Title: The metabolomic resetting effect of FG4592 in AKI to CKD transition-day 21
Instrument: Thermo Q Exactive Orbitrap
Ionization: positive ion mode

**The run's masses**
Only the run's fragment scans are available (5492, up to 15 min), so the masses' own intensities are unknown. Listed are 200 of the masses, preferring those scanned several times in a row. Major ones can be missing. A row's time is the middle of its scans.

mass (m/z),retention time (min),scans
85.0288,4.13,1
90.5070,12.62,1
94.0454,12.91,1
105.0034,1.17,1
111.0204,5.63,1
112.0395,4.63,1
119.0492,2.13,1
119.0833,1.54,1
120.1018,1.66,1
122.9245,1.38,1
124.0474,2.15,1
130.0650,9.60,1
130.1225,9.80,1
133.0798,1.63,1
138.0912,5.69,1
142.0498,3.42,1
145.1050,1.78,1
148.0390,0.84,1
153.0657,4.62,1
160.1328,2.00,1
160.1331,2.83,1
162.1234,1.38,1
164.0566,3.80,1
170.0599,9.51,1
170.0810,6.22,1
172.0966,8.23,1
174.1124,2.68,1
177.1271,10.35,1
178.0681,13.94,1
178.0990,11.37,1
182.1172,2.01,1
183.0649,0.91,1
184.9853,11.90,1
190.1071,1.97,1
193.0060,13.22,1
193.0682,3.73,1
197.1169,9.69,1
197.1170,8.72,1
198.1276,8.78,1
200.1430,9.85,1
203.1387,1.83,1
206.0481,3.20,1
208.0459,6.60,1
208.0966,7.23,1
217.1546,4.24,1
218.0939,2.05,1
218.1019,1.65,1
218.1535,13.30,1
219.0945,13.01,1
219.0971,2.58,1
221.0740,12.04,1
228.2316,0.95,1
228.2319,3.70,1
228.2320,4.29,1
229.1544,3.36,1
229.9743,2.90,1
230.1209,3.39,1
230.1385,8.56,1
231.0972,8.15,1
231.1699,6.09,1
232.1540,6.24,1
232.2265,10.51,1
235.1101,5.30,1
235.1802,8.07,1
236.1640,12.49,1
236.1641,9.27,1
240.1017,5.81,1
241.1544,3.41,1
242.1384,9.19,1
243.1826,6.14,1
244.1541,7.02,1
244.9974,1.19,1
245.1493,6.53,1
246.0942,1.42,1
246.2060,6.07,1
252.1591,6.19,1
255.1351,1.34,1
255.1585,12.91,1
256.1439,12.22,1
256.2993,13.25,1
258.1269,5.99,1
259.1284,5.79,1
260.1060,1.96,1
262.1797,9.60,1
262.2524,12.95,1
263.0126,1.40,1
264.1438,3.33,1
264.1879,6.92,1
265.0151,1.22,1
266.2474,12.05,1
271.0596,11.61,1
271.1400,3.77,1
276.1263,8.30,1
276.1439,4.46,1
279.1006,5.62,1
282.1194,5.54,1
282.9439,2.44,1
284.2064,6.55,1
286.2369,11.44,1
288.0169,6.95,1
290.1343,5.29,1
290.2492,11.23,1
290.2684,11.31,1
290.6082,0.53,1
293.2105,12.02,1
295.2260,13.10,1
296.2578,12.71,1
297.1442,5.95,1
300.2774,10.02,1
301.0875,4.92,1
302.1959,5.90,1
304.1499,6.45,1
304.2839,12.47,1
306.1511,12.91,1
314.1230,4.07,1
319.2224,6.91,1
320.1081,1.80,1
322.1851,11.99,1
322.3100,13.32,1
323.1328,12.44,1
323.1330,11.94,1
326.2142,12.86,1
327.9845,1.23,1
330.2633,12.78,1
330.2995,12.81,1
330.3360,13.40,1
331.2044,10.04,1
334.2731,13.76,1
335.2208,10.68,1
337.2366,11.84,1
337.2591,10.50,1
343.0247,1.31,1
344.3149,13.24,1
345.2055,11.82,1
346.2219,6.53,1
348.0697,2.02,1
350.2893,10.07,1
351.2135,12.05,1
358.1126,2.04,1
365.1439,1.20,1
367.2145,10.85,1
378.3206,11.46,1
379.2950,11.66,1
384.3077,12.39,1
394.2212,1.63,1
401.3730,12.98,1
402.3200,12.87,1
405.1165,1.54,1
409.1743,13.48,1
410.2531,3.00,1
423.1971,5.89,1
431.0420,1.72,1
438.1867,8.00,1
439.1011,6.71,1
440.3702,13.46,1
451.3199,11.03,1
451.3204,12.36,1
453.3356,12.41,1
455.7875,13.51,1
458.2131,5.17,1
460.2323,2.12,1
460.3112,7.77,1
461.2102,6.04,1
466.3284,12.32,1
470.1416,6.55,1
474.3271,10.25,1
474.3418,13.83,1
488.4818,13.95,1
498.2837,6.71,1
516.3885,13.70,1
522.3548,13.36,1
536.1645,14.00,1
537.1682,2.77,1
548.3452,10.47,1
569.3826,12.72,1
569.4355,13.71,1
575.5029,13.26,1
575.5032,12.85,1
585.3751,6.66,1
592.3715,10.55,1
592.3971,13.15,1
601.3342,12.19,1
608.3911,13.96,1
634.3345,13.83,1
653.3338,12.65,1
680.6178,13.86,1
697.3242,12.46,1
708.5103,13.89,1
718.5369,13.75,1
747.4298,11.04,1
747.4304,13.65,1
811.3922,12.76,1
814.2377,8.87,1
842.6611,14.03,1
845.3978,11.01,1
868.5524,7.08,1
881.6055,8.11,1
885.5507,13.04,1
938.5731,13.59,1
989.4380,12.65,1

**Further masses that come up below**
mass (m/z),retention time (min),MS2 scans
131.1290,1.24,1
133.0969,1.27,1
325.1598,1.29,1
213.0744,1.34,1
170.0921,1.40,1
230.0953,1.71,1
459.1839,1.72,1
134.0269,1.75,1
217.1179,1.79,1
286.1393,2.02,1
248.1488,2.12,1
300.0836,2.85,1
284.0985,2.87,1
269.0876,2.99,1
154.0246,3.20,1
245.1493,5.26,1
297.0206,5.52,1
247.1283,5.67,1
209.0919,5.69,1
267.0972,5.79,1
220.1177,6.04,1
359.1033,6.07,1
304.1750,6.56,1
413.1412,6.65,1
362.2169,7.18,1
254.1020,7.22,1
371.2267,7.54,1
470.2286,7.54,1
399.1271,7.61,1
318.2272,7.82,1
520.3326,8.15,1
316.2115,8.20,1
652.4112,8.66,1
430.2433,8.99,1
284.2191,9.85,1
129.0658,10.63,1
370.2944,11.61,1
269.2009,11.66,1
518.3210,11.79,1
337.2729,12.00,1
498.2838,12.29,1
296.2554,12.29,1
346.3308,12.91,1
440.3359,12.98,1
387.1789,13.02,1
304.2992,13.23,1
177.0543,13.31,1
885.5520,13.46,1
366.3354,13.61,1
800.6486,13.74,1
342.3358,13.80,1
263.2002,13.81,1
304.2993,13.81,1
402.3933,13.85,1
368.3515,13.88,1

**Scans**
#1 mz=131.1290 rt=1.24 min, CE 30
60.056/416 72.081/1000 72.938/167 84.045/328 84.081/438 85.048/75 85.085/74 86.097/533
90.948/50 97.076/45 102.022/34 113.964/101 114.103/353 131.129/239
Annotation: Likely Agmatine, N=C(N)NCCCCN (C5H14N4, [M+H]+). This scan alone may not settle the call. Estimated probability 0.88.
Assigned peaks: m/z 131.129 C5H15N4+ precursor; m/z 114.103 C5H12N3+ (NH3 lost); m/z 72.081 C4H10N+ (CH5N3 lost)
Chance of each structure for C5H14N4 [M+H]+: Agmatine, N=C(N)NCCCCN: 88%; not listed: 12%

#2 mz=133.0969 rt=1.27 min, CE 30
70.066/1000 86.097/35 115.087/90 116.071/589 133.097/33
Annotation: Likely Ornithine, NCCCC(N)C(=O)O (C5H12N2O2, [M+H]+). Estimated probability 0.83.
Assigned peaks: m/z 133.097 C5H13N2O2+ precursor; m/z 116.071 C5H10NO2+ (NH3 lost); m/z 115.087 C5H11N2O+ (H2O lost); m/z 70.066 C4H8N+ (CH5NO2 lost)
Chance of each structure for C5H12N2O2 [M+H]+: Ornithine, NCCCC(N)C(=O)O: 83%; not listed: 17%

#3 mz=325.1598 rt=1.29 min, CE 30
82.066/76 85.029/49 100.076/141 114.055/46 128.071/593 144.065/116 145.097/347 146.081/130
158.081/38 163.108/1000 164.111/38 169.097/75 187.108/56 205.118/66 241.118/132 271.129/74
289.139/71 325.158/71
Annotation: Likely 5-(beta-galactosyloxy)-lysine, NCC(CCC(N)C(=O)O)OC1OC(CO)C(O)C(O)C1O or a close isomer (C12H24N2O8, [M+H]+). Estimated probability 0.72.
Assigned peaks: m/z 325.158 C12H25N2O8+ precursor; m/z 289.139 C12H21N2O6+ (2 H2O lost); m/z 271.129 C12H19N2O5+ (3 H2O lost); m/z 241.118 C11H17N2O4+; m/z 205.118 C8H17N2O4+; m/z 187.108 C8H15N2O3+; m/z 169.097 C8H13N2O2+; m/z 163.108 C6H15N2O3+; m/z 146.081 C6H12NO3+; m/z 145.097 C6H13N2O2+; m/z 144.065 C6H10NO3+; m/z 128.071 C6H10NO2+; m/z 114.055 C5H8NO2+; m/z 100.076 C5H10NO+; m/z 85.029 C4H5O2+; m/z 82.066 C5H8N+

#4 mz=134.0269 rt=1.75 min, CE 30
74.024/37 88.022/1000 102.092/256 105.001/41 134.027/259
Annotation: Likely Thiazolidine-4-carboxylic acid, O=C(O)C1CSCN1 (C4H7NO2S, [M+H]+). Estimated probability 0.83. Likely class: Carboxylic acids and derivatives.
Assigned peaks: m/z 134.027 C4H8NO2S+ precursor; m/z 105.001 C3H5O2S+ (CH3N lost); m/z 88.022 C3H6NS+ (CH2O2 lost)
Chance of each structure for C4H7NO2S [M+H]+: Thiazolidine-4-carboxylic acid, O=C(O)C1CSCN1: 83%; not listed: 17%

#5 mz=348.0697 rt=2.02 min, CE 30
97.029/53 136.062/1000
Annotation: [M+H]+ of C10H14N5O7P: adenosine 5'-monophosphate, Nc1ncnc2c1ncn2C1OC(COP(=O)(O)O)C(O)C1O, or an isomer much like it. Estimated probability 0.93.
Assigned peaks: m/z 97.029 C5H5O2+
Chance of each structure for C10H14N5O7P [M+H]+: adenosine 5'-monophosphate, Nc1ncnc2c1ncn2C1OC(COP(=O)(O)O)C(O)C1O: 41%; 2'-Adenylic acid, Nc1ncnc2c1ncn2C1OC(CO)C(O)C1OP(=O)(O)O: 5%; 3'-AMP, Nc1ncnc2c1ncn2C1OC(CO)C(OP(=O)(O)O)C1O: 4%; 7-(5-O-phosphono-ribofuranosyl)-7H-purin-2-amine, N=c1nc2ncn(C3OC(COP(=O)(O)O)C(O)C3O)c2c[nH]1: 3%; not listed: 47%

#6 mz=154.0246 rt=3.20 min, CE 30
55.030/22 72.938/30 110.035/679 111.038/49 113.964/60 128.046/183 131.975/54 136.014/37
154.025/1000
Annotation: [M+H]+ of C5H3N3O3; best candidate, uncertain: 1,4-dihydroimidazo[4,5-d][1,3]oxazine-5,7-dione, O=c1[nH]c2nc[nH]c2c(=O)o1. Estimated probability 0.68. The spectrum may be mixed.
Assigned peaks: m/z 154.025 C5H4N3O3+ precursor; m/z 110.035 C4H4N3O+ (CO2 lost)
Chance of each structure for C5H3N3O3 [M+H]+: 1,4-dihydroimidazo[4,5-d][1,3]oxazine-5,7-dione, O=c1[nH]c2nc[nH]c2c(=O)o1: 68%; 4H-[1,3]oxazolo[5,4-d]pyrimidine-5,7-dione, O=c1[nH]c(=O)c2ncoc2[nH]1: 4%; not listed: 28%

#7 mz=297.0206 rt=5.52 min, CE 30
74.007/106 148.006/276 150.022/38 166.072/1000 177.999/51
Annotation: [M+H]+ of C8H12N2O6S2; best candidate, uncertain: O=CNC(CSSCC(NC=O)C(=O)O)C(=O)O. Estimated probability 0.51.
Assigned peaks: m/z 177.999 C5H8NO2S2+; m/z 166.072 C5H12NO5+; m/z 148.006 C4H6NO3S+; m/z 74.007 C2H4NS+
Chance of each structure for C8H12N2O6S2 [M+H]+: O=CNC(CSSCC(NC=O)C(=O)O)C(=O)O: 51%; not listed: 49%

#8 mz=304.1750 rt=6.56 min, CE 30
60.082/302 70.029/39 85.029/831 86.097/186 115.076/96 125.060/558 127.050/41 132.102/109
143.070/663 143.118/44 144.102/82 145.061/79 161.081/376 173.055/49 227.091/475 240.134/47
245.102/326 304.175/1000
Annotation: acylcarnitine; CAR 7:1;O2; C14H25NO6; [M+H]+.
Assigned peaks: m/z 304.175 C14H26NO6+ precursor; m/z 245.102 C11H17O6+ (C3H9N lost); m/z 227.091 C11H15O5+; m/z 161.081 C7H13O4+; m/z 144.102 C7H14NO2+; m/z 143.070 C7H11O3+; m/z 132.102 C6H14NO2+; m/z 125.060 C7H9O2+; m/z 115.076 C6H11O2+; m/z 86.097 C5H12N+; m/z 85.029 C4H5O2+; m/z 70.029 C3H4NO+; m/z 60.082 C3H10N+

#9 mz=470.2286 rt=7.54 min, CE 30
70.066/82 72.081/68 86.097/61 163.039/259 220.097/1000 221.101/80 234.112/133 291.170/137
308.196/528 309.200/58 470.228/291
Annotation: Tentatively NCCCN(CCCCNC(=O)C=Cc1ccc(O)c(O)c1)C(=O)C=Cc1ccc(O)c(O)c1 or a related isomer (C25H31N3O6, [M+H]+). Estimated probability 0.52.
Assigned peaks: m/z 470.228 C25H32N3O6+ precursor; m/z 291.170 C16H23N2O3+; m/z 234.112 C13H16NO3+; m/z 220.097 C12H14NO3+; m/z 163.039 C9H7O3+; m/z 86.097 C5H12N+; m/z 72.081 C4H10N+; m/z 70.066 C4H8N+

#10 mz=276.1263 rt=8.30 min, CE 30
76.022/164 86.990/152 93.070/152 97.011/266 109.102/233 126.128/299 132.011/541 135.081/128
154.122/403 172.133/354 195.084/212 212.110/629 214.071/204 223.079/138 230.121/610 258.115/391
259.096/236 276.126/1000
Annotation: [M+H]+ of C12H21NO4S; best candidate, uncertain: 2-(7-carboxyheptyl)-1,3-thiazolidine-4-carboxylic acid, O=C(O)CCCCCCCC1NC(C(=O)O)CS1. Estimated probability 0.66.
Assigned peaks: m/z 276.126 C12H22NO4S+ precursor; m/z 230.121 C11H20NO2S+ (CH2O2 lost); m/z 223.079 C12H15O2S+ (2 H2O + NH3 lost); m/z 212.110 C11H18NOS+ (CH2O2 + H2O lost); m/z 195.084 C11H15OS+; m/z 172.133 C9H18NO2+; m/z 154.122 C9H16NO+; m/z 135.081 C9H11O+; m/z 132.011 C4H6NO2S+; m/z 126.128 C8H16N+; m/z 109.102 C8H13+; m/z 97.011 C5H5S+; m/z 93.070 C7H9+; m/z 86.990 C3H3OS+; m/z 76.022 C2H6NS+
Chance of each structure for C12H21NO4S [M+H]+: 2-(7-carboxyheptyl)-1,3-thiazolidine-4-carboxylic acid, O=C(O)CCCCCCCC1NC(C(=O)O)CS1: 66%; not listed: 34%

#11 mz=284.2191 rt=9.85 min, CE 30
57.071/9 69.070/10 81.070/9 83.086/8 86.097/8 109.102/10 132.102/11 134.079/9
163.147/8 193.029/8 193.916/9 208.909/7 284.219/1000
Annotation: [M+Na]+ of C14H31NO3; best candidate, uncertain: 2-[2-(2-hydroxyethoxy)ethyl-octylamino]ethanol, CCCCCCCCN(CCO)CCOCCO. This ion alone may not settle the call. Estimated probability 0.65.
Assigned peaks: m/z 284.219 C14H31NNaO3+ precursor; m/z 132.102 C6H14NO2+; m/z 109.102 C8H13+; m/z 86.097 C5H12N+; m/z 83.086 C6H11+; m/z 81.070 C6H9+; m/z 69.070 C5H9+; m/z 57.071 C4H9+

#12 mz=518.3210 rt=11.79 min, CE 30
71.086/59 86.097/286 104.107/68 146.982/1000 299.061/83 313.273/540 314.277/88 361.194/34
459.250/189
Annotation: A weak lead: LPC 16:0, C24H50NO7P, [M+Na]+. Estimated probability 0.60.
Assigned peaks: m/z 459.250 C21H41NaO7P+ (C3H9N lost); m/z 313.273 C19H37O3+; m/z 146.982 C2H5NaO4P+; m/z 104.107 C5H14NO+; m/z 86.097 C5H12N+; m/z 71.086 C5H11+

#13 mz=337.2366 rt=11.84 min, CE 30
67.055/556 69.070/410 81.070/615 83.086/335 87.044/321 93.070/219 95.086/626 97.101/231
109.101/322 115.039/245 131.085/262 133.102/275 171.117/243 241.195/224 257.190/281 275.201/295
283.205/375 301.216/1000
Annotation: Likely dinoprost, CCCCCC(O)C=CC1C(O)CC(O)C1CC=CCCCC(=O)O or a close isomer (C20H34O5, [M+H-H2O]+). Estimated probability 0.81.
Assigned peaks: m/z 301.216 C20H29O2+ (2 H2O lost); m/z 275.201 C18H27O2+ (C2H6O2 lost); m/z 257.190 C18H25O+; m/z 241.195 C18H25+; m/z 171.117 C13H15+; m/z 133.102 C10H13+; m/z 131.085 C10H11+; m/z 115.039 C5H7O3+; m/z 109.101 C8H13+; m/z 97.101 C7H13+; m/z 95.086 C7H11+; m/z 93.070 C7H9+; m/z 87.044 C4H7O2+; m/z 83.086 C6H11+; m/z 81.070 C6H9+; m/z 69.070 C5H9+; m/z 67.055 C5H7+
Chance of each structure: dinoprost, CCCCCC(O)C=CC1C(O)CC(O)C1CC=CCCCC(=O)O as [M+H-H2O]+: 46%; PGB1, CCCCCC(O)C=CC1=C(CCCCCCC(=O)O)C(=O)CC1 as [M+H]+: 27%; CCCCCCC=C(O)C1C(O)CC(O)C1CC=CCCCC(=O)O as [M+H-H2O]+: 9%; 5-F2c-IsoP, CCCCCC=CCC1C(O)CC(O)C1C=CC(O)CCCC(=O)O as [M+H-H2O]+: 4%; CCCCCC(O)C=CC1C(O)CC2OC(CCCC(=O)O)CCC21 as [M+H-H2O]+: 4%; not listed: 10%

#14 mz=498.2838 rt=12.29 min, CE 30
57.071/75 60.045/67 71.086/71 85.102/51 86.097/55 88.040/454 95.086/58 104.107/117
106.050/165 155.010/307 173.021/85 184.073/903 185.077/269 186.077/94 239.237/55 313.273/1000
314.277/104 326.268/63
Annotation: A weak lead: LPS 16:0, C22H44NO9P, [M+H]+. Estimated probability 0.56.
Assigned peaks: m/z 313.273 C19H37O3+; m/z 239.237 C16H31O+; m/z 184.073 C5H15NO4P+; m/z 173.021 C3H10O6P+; m/z 155.010 C3H8O5P+; m/z 106.050 C3H8NO3+; m/z 104.107 C5H14NO+; m/z 95.086 C7H11+; m/z 88.040 C3H6NO2+; m/z 86.097 C5H12N+; m/z 85.102 C6H13+; m/z 71.086 C5H11+; m/z 60.045 C2H6NO+; m/z 57.071 C4H9+

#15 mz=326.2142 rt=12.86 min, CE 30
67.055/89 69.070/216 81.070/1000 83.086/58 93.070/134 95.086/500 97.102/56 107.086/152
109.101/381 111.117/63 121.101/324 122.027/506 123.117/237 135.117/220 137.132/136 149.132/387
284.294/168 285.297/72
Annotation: Likely S-farnesylcysteine, CC(C)=CCCC(C)=CCCC(C)=CCSCC(N)C(=O)O (C18H31NO2S, [M+H]+). Estimated probability 0.70. Likely class: Prenol lipids.
Assigned peaks: m/z 149.132 C11H17+; m/z 137.132 C10H17+; m/z 135.117 C10H15+; m/z 123.117 C9H15+; m/z 122.027 C3H8NO2S+; m/z 121.101 C9H13+; m/z 111.117 C8H15+; m/z 109.101 C8H13+; m/z 107.086 C8H11+; m/z 97.102 C7H13+; m/z 95.086 C7H11+; m/z 93.070 C7H9+; m/z 83.086 C6H11+; m/z 81.070 C6H9+; m/z 69.070 C5H9+; m/z 67.055 C5H7+
Chance of each structure for C18H31NO2S [M+H]+: S-farnesylcysteine, CC(C)=CCCC(C)=CCCC(C)=CCSCC(N)C(=O)O: 70%; CC(C)=CCCC(C)=CCCC(C)=CCNC(CS)C(=O)O: 8%; not listed: 22%

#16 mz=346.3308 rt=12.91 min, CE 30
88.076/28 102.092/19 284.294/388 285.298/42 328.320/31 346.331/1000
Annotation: Tentatively 2-[2-(2-hydroxyethoxy)ethyl-tetradecylamino]ethanol, CCCCCCCCCCCCCCN(CCO)CCOCCO or a related isomer (C20H43NO3, [M+H]+). Estimated probability 0.65. Likely class: Organonitrogen compounds.
Assigned peaks: m/z 346.331 C20H44NO3+ precursor; m/z 284.294 C18H38NO+ (C2H6O2 lost); m/z 102.092 C5H12NO+; m/z 88.076 C4H10NO+

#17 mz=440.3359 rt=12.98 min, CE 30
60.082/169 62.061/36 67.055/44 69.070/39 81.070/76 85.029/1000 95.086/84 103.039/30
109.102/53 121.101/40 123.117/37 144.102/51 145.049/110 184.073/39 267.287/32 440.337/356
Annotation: acylcarnitine; CAR 18:2;O; C25H45NO5; [M+H]+.
Assigned peaks: m/z 440.337 C25H46NO5+ precursor; m/z 145.049 C6H9O4+; m/z 144.102 C7H14NO2+; m/z 121.101 C9H13+; m/z 109.102 C8H13+; m/z 95.086 C7H11+; m/z 85.029 C4H5O2+; m/z 81.070 C6H9+; m/z 67.055 C5H7+; m/z 60.082 C3H10N+

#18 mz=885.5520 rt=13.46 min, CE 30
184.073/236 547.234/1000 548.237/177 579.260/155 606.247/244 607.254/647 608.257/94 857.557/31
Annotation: Tentatively Pheophytin-b, C=Cc1c(C)c2cc3nc(c4c5[nH]c(cc6nc(cc1[nH]2)C(C=O)=C6CC)c(C)c5C(=O)C4C(=O)OC)C(CCC(=O)OCC=C(C)CCCC(C)CCCC(C)CCCC(C)C)C3C or a related isomer (C55H72N4O6, [M+H]+). Estimated probability 0.65. Likely class: Tetrapyrroles and derivatives.
Assigned peaks: m/z 607.254 C35H35N4O6+; m/z 606.247 C35H34N4O6+•; m/z 579.260 C34H35N4O5+; m/z 547.234 C33H31N4O4+

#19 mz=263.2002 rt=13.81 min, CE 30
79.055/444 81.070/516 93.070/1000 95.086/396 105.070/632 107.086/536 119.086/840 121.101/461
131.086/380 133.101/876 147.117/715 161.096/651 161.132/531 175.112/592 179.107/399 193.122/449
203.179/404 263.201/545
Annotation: A weak lead: FA 17:3;O, C17H28O3, [M+H-H2O]+. Estimated probability 0.69.
Assigned peaks: m/z 263.201 C17H27O2+ precursor; m/z 203.179 C15H23+ (C2H4O2 lost); m/z 193.122 C12H17O2+ (C5H10 lost); m/z 179.107 C11H15O2+ (C6H12 lost); m/z 175.112 C12H15O+ (C5H12O lost); m/z 161.132 C12H17+; m/z 161.096 C11H13O+; m/z 147.117 C11H15+; m/z 133.101 C10H13+; m/z 131.086 C10H11+; m/z 121.101 C9H13+; m/z 119.086 C9H11+; m/z 107.086 C8H11+; m/z 105.070 C8H9+; m/z 95.086 C7H11+; m/z 93.070 C7H9+; m/z 81.070 C6H9+; m/z 79.055 C6H7+

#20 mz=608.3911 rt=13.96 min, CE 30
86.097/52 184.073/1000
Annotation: A weak lead: PC 22:1;O, C30H58NO9P, [M+H]+. Estimated probability 0.79.
Assigned peaks: m/z 184.073 C5H15NO4P+; m/z 86.097 C5H12N+

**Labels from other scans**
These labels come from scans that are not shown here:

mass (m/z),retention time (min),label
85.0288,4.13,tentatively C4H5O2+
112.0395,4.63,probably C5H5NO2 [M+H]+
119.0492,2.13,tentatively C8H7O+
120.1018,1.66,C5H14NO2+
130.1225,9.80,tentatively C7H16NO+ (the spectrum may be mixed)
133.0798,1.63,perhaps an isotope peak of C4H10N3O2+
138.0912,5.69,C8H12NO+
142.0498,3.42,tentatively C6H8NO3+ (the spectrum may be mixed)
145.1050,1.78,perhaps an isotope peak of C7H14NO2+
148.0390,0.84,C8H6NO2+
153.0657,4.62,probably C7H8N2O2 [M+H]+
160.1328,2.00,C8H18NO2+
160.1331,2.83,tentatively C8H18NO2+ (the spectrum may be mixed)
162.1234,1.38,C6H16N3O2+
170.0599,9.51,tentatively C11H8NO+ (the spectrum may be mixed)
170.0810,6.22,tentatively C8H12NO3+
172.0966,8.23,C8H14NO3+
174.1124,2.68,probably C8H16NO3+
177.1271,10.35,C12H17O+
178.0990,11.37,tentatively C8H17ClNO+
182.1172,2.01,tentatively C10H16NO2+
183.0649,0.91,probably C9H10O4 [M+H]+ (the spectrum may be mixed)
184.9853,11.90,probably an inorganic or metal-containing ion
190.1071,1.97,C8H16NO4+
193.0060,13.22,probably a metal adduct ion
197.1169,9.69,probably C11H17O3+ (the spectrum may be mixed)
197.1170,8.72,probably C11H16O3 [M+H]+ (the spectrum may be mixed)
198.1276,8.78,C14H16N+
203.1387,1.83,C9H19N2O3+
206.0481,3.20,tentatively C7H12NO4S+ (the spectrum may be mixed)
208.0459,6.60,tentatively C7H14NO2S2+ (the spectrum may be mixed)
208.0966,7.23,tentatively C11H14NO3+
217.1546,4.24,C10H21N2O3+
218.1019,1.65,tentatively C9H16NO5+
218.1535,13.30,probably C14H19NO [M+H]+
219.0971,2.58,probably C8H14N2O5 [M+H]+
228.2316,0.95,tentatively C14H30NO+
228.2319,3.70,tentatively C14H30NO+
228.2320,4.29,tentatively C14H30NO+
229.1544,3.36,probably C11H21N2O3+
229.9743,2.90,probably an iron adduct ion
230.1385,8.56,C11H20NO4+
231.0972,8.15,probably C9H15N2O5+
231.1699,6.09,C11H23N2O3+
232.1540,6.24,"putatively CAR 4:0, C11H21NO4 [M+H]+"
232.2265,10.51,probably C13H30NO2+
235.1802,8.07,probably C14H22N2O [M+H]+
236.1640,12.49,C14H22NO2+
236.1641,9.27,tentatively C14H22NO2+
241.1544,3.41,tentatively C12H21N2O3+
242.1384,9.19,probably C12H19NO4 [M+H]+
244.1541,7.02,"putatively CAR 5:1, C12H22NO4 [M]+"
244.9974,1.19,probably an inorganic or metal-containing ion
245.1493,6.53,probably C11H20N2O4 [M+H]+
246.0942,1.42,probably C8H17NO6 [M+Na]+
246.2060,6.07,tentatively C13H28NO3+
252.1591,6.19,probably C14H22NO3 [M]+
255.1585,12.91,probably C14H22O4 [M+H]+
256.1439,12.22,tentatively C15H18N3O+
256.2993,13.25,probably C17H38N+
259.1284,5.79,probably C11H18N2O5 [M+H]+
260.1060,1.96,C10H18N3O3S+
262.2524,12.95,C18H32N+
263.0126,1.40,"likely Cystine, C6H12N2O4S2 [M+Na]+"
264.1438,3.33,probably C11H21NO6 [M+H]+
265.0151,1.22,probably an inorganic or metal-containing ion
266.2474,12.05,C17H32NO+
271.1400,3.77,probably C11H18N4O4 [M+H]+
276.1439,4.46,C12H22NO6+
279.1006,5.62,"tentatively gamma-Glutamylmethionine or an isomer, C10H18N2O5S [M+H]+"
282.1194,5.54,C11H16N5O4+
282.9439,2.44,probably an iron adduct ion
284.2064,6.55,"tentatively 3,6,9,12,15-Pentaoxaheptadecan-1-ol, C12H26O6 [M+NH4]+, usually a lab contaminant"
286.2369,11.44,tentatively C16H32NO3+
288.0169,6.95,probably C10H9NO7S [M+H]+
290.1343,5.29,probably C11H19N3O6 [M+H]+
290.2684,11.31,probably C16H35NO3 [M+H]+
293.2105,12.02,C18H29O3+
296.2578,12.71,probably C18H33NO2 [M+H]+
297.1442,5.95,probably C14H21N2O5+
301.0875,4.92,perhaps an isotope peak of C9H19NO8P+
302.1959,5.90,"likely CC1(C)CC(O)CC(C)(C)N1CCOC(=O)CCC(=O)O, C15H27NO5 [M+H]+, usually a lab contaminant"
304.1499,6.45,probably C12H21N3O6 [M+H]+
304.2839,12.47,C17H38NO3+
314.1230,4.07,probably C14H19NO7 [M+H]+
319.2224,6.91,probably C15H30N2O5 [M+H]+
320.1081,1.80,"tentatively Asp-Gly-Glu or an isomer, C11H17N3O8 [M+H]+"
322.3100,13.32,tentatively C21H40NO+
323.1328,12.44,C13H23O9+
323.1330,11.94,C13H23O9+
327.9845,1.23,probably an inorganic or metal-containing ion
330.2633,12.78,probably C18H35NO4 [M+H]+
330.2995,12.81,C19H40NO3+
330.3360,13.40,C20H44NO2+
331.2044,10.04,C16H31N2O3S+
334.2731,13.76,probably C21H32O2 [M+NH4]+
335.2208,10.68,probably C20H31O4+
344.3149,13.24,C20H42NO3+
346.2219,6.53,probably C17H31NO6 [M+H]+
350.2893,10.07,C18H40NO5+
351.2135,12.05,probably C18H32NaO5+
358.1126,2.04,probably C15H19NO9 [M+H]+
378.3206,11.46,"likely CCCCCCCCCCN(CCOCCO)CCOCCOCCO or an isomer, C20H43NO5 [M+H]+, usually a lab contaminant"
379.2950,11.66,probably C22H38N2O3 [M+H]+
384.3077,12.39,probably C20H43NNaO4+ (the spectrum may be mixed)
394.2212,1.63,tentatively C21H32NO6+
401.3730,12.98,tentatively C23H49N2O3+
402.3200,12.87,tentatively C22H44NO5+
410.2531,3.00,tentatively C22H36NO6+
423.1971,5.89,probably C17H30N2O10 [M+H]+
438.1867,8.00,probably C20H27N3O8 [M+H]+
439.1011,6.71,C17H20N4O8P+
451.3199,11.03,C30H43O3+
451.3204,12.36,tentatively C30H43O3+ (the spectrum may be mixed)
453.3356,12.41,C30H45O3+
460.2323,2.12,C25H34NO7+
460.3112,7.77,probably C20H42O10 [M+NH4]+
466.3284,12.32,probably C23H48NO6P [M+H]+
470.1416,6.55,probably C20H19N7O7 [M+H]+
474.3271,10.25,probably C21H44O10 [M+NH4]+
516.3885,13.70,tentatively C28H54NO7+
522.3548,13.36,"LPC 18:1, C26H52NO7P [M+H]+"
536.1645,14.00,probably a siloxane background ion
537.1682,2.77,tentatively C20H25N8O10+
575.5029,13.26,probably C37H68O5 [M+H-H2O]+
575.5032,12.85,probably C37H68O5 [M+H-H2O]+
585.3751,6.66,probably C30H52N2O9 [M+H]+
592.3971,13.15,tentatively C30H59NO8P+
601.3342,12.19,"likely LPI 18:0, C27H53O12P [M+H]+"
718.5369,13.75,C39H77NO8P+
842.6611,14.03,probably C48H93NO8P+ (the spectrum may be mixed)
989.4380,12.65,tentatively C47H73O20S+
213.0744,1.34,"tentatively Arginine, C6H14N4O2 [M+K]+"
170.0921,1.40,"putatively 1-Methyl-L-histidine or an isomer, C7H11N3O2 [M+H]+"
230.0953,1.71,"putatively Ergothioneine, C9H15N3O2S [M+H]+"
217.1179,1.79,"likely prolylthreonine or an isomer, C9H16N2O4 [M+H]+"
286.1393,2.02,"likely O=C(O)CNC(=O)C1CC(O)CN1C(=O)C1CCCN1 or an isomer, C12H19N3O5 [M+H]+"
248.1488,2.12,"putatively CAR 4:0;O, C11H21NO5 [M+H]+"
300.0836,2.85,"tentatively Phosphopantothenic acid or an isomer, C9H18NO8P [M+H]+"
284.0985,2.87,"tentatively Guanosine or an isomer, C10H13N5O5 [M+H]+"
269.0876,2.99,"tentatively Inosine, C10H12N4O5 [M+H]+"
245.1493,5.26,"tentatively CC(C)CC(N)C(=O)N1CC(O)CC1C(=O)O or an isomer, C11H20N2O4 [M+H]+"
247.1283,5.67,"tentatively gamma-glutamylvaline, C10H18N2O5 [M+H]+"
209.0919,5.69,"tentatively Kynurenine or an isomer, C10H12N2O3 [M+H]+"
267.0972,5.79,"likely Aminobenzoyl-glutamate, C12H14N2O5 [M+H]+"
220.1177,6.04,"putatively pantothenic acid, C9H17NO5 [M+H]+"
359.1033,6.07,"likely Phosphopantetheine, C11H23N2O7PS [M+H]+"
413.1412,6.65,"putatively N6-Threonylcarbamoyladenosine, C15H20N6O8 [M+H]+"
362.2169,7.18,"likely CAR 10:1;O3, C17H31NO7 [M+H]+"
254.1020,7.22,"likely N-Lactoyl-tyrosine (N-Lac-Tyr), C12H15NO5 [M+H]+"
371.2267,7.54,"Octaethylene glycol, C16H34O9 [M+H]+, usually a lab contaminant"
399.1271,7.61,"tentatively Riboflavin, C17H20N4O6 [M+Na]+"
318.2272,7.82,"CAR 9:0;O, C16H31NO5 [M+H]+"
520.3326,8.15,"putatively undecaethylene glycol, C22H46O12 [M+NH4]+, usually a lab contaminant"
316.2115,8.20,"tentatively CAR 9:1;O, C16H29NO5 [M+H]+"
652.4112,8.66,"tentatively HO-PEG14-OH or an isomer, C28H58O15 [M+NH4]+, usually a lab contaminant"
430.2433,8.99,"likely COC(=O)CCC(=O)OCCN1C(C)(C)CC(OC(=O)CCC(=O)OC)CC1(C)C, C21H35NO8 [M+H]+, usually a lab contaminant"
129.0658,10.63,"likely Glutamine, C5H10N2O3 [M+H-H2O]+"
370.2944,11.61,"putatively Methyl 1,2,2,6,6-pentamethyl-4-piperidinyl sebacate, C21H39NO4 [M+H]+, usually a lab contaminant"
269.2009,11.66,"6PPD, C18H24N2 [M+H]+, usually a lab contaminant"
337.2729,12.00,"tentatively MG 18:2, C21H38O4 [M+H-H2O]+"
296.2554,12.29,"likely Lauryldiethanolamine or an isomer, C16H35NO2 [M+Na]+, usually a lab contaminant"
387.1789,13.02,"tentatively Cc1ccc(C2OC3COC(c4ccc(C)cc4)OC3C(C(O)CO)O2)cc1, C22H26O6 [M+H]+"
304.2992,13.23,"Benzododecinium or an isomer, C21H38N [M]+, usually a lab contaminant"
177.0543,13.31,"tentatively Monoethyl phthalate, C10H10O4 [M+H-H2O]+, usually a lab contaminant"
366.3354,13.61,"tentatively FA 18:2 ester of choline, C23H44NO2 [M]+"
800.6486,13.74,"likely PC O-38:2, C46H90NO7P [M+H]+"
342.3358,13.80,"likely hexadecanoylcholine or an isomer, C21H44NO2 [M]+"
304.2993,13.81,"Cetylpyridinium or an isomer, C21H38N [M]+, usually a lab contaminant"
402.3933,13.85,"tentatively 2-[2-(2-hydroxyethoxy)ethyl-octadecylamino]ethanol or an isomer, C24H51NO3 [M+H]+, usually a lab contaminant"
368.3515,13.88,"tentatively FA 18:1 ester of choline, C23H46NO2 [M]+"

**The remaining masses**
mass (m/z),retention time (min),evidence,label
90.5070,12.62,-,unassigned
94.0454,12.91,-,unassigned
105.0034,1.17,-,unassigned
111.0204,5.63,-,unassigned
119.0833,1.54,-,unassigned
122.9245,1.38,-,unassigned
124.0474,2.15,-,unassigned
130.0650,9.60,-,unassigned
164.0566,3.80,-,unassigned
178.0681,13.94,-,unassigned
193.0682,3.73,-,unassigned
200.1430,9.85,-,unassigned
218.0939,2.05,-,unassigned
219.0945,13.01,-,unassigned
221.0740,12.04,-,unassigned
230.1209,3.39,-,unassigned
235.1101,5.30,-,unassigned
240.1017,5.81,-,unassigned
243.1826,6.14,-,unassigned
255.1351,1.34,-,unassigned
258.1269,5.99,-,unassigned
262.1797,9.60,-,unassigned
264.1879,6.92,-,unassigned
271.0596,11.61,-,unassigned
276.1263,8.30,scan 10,"tentatively 2-(7-carboxyheptyl)-1,3-thiazolidine-4-carboxylic acid, C12H21NO4S [M+H]+"
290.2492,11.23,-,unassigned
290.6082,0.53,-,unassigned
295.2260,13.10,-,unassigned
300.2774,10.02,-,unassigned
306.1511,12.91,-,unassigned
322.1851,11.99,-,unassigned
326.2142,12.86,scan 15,"likely S-farnesylcysteine, C18H31NO2S [M+H]+"
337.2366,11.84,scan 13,"likely dinoprost or an isomer, C20H34O5 [M+H-H2O]+"
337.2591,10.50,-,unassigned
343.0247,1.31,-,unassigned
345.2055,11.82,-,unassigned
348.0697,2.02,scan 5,"adenosine 5'-monophosphate or an isomer, C10H14N5O7P [M+H]+"
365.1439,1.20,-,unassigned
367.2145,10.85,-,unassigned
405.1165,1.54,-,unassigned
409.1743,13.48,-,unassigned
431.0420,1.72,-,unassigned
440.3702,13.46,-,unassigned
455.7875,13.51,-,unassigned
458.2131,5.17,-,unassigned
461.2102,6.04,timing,probably [2M+Na]+ of the molecule that gives 220.1177 (putatively pantothenic acid)
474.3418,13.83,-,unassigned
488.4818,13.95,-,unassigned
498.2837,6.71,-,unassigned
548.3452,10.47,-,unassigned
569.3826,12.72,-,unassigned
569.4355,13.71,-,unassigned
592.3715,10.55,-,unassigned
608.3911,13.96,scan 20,"tentatively PC 22:1;O, C30H58NO9P [M+H]+"
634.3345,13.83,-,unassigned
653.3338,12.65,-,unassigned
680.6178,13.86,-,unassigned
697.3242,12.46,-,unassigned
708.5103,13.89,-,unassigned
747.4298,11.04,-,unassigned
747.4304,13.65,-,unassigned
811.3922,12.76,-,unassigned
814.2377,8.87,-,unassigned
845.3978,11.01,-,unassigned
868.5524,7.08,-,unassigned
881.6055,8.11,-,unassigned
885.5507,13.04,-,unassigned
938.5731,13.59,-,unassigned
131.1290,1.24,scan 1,"likely Agmatine, C5H14N4 [M+H]+"
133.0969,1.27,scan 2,"likely Ornithine, C5H12N2O2 [M+H]+"
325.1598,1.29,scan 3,"likely 5-(beta-galactosyloxy)-lysine or an isomer, C12H24N2O8 [M+H]+"
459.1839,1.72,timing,probably [2M+H]+ of the molecule that gives 230.0953 (putatively Ergothioneine)
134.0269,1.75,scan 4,"likely Thiazolidine-4-carboxylic acid, C4H7NO2S [M+H]+"
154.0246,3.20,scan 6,"tentatively 1,4-dihydroimidazo[4,5-d][1,3]oxazine-5,7-dione, C5H3N3O3 [M+H]+ (the spectrum may be mixed)"
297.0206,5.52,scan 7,"tentatively O=CNC(CSSCC(NC=O)C(=O)O)C(=O)O, C8H12N2O6S2 [M+H]+"
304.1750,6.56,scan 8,"CAR 7:1;O2, C14H25NO6 [M+H]+"
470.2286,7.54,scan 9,"tentatively NCCCN(CCCCNC(=O)C=Cc1ccc(O)c(O)c1)C(=O)C=Cc1ccc(O)c(O)c1 or an isomer, C25H31N3O6 [M+H]+"
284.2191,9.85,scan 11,"tentatively 2-[2-(2-hydroxyethoxy)ethyl-octylamino]ethanol, C14H31NO3 [M+Na]+, usually a lab contaminant"
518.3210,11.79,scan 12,"tentatively LPC 16:0, C24H50NO7P [M+Na]+"
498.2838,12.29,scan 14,"tentatively LPS 16:0, C22H44NO9P [M+H]+"
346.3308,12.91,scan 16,"tentatively 2-[2-(2-hydroxyethoxy)ethyl-tetradecylamino]ethanol or an isomer, C20H43NO3 [M+H]+, usually a lab contaminant"
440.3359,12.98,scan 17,"CAR 18:2;O, C25H45NO5 [M+H]+"
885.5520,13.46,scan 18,"tentatively Pheophytin-b or an isomer, C55H72N4O6 [M+H]+"
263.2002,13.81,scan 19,"tentatively FA 17:3;O, C17H28O3 [M+H-H2O]+"

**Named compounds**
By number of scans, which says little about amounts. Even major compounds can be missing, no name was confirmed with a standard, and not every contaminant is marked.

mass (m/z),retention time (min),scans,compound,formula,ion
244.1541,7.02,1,putatively CAR 5:1,C12H22NO4,[M]+
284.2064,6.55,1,"tentatively 3,6,9,12,15-Pentaoxaheptadecan-1-ol, usually a lab contaminant",C12H26O6,[M+NH4]+
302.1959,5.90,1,"likely CC1(C)CC(O)CC(C)(C)N1CCOC(=O)CCC(=O)O, usually a lab contaminant",C15H27NO5,[M+H]+
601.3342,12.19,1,likely LPI 18:0,C27H53O12P,[M+H]+
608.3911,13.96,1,tentatively PC 22:1;O,C30H58NO9P,[M+H]+
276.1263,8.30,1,"tentatively 2-(7-carboxyheptyl)-1,3-thiazolidine-4-carboxylic acid",C12H21NO4S,[M+H]+
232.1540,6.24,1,putatively CAR 4:0,C11H21NO4,[M+H]+
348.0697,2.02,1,adenosine 5'-monophosphate or an isomer,C10H14N5O7P,[M+H]+
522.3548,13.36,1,LPC 18:1,C26H52NO7P,[M+H]+
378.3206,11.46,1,"likely CCCCCCCCCCN(CCOCCO)CCOCCOCCO or an isomer, usually a lab contaminant",C20H43NO5,[M+H]+
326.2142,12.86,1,likely S-farnesylcysteine,C18H31NO2S,[M+H]+
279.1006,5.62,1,tentatively gamma-Glutamylmethionine or an isomer,C10H18N2O5S,[M+H]+
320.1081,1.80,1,tentatively Asp-Gly-Glu or an isomer,C11H17N3O8,[M+H]+
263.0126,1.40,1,likely Cystine,C6H12N2O4S2,[M+Na]+
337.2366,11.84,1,likely dinoprost or an isomer,C20H34O5,[M+H-H2O]+
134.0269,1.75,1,likely Thiazolidine-4-carboxylic acid,C4H7NO2S,[M+H]+
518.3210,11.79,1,tentatively LPC 16:0,C24H50NO7P,[M+Na]+
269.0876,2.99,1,tentatively Inosine,C10H12N4O5,[M+H]+
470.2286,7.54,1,tentatively NCCCN(CCCCNC(=O)C=Cc1ccc(O)c(O)c1)C(=O)C=Cc1ccc(O)c(O)c1 or an isomer,C25H31N3O6,[M+H]+
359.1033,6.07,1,likely Phosphopantetheine,C11H23N2O7PS,[M+H]+
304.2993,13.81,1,"Cetylpyridinium or an isomer, usually a lab contaminant",C21H38N,[M]+
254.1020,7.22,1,likely N-Lactoyl-tyrosine (N-Lac-Tyr),C12H15NO5,[M+H]+
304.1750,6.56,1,CAR 7:1;O2,C14H25NO6,[M+H]+
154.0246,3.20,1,"tentatively 1,4-dihydroimidazo[4,5-d][1,3]oxazine-5,7-dione (the spectrum may be mixed)",C5H3N3O3,[M+H]+
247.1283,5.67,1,tentatively gamma-glutamylvaline,C10H18N2O5,[M+H]+
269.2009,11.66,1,"6PPD, usually a lab contaminant",C18H24N2,[M+H]+
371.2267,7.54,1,"Octaethylene glycol, usually a lab contaminant",C16H34O9,[M+H]+
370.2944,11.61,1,"putatively Methyl 1,2,2,6,6-pentamethyl-4-piperidinyl sebacate, usually a lab contaminant",C21H39NO4,[M+H]+
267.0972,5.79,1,likely Aminobenzoyl-glutamate,C12H14N2O5,[M+H]+
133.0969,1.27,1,likely Ornithine,C5H12N2O2,[M+H]+
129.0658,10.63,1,likely Glutamine,C5H10N2O3,[M+H-H2O]+
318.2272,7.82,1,CAR 9:0;O,C16H31NO5,[M+H]+
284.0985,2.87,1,tentatively Guanosine or an isomer,C10H13N5O5,[M+H]+
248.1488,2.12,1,putatively CAR 4:0;O,C11H21NO5,[M+H]+
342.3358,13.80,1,likely hexadecanoylcholine or an isomer,C21H44NO2,[M]+
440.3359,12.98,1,CAR 18:2;O,C25H45NO5,[M+H]+
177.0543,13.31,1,"tentatively Monoethyl phthalate, usually a lab contaminant",C10H10O4,[M+H-H2O]+
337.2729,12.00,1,tentatively MG 18:2,C21H38O4,[M+H-H2O]+
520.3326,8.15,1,"putatively undecaethylene glycol, usually a lab contaminant",C22H46O12,[M+NH4]+
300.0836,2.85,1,tentatively Phosphopantothenic acid or an isomer,C9H18NO8P,[M+H]+
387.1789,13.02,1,tentatively Cc1ccc(C2OC3COC(c4ccc(C)cc4)OC3C(C(O)CO)O2)cc1,C22H26O6,[M+H]+
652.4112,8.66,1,"tentatively HO-PEG14-OH or an isomer, usually a lab contaminant",C28H58O15,[M+NH4]+
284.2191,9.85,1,"tentatively 2-[2-(2-hydroxyethoxy)ethyl-octylamino]ethanol, usually a lab contaminant",C14H31NO3,[M+Na]+
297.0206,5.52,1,tentatively O=CNC(CSSCC(NC=O)C(=O)O)C(=O)O,C8H12N2O6S2,[M+H]+
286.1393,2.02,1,likely O=C(O)CNC(=O)C1CC(O)CN1C(=O)C1CCCN1 or an isomer,C12H19N3O5,[M+H]+
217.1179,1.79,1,likely prolylthreonine or an isomer,C9H16N2O4,[M+H]+
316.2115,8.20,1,tentatively CAR 9:1;O,C16H29NO5,[M+H]+
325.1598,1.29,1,likely 5-(beta-galactosyloxy)-lysine or an isomer,C12H24N2O8,[M+H]+
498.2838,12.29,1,tentatively LPS 16:0,C22H44NO9P,[M+H]+
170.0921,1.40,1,putatively 1-Methyl-L-histidine or an isomer,C7H11N3O2,[M+H]+
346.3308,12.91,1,"tentatively 2-[2-(2-hydroxyethoxy)ethyl-tetradecylamino]ethanol or an isomer, usually a lab contaminant",C20H43NO3,[M+H]+
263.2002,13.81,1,tentatively FA 17:3;O,C17H28O3,[M+H-H2O]+
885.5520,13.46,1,tentatively Pheophytin-b or an isomer,C55H72N4O6,[M+H]+
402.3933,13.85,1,"tentatively 2-[2-(2-hydroxyethoxy)ethyl-octadecylamino]ethanol or an isomer, usually a lab contaminant",C24H51NO3,[M+H]+
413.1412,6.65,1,putatively N6-Threonylcarbamoyladenosine,C15H20N6O8,[M+H]+
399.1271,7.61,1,tentatively Riboflavin,C17H20N4O6,[M+Na]+
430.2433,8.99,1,"likely COC(=O)CCC(=O)OCCN1C(C)(C)CC(OC(=O)CCC(=O)OC)CC1(C)C, usually a lab contaminant",C21H35NO8,[M+H]+
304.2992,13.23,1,"Benzododecinium or an isomer, usually a lab contaminant",C21H38N,[M]+
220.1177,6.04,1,putatively pantothenic acid,C9H17NO5,[M+H]+
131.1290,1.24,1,likely Agmatine,C5H14N4,[M+H]+
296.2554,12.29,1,"likely Lauryldiethanolamine or an isomer, usually a lab contaminant",C16H35NO2,[M+Na]+
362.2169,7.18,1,likely CAR 10:1;O3,C17H31NO7,[M+H]+
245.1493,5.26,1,tentatively CC(C)CC(N)C(=O)N1CC(O)CC1C(=O)O or an isomer,C11H20N2O4,[M+H]+
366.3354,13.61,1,tentatively FA 18:2 ester of choline,C23H44NO2,[M]+
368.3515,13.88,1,tentatively FA 18:1 ester of choline,C23H46NO2,[M]+
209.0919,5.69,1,tentatively Kynurenine or an isomer,C10H12N2O3,[M+H]+
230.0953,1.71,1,putatively Ergothioneine,C9H15N3O2S,[M+H]+
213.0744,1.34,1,tentatively Arginine,C6H14N4O2,[M+K]+
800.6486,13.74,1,likely PC O-38:2,C46H90NO7P,[M+H]+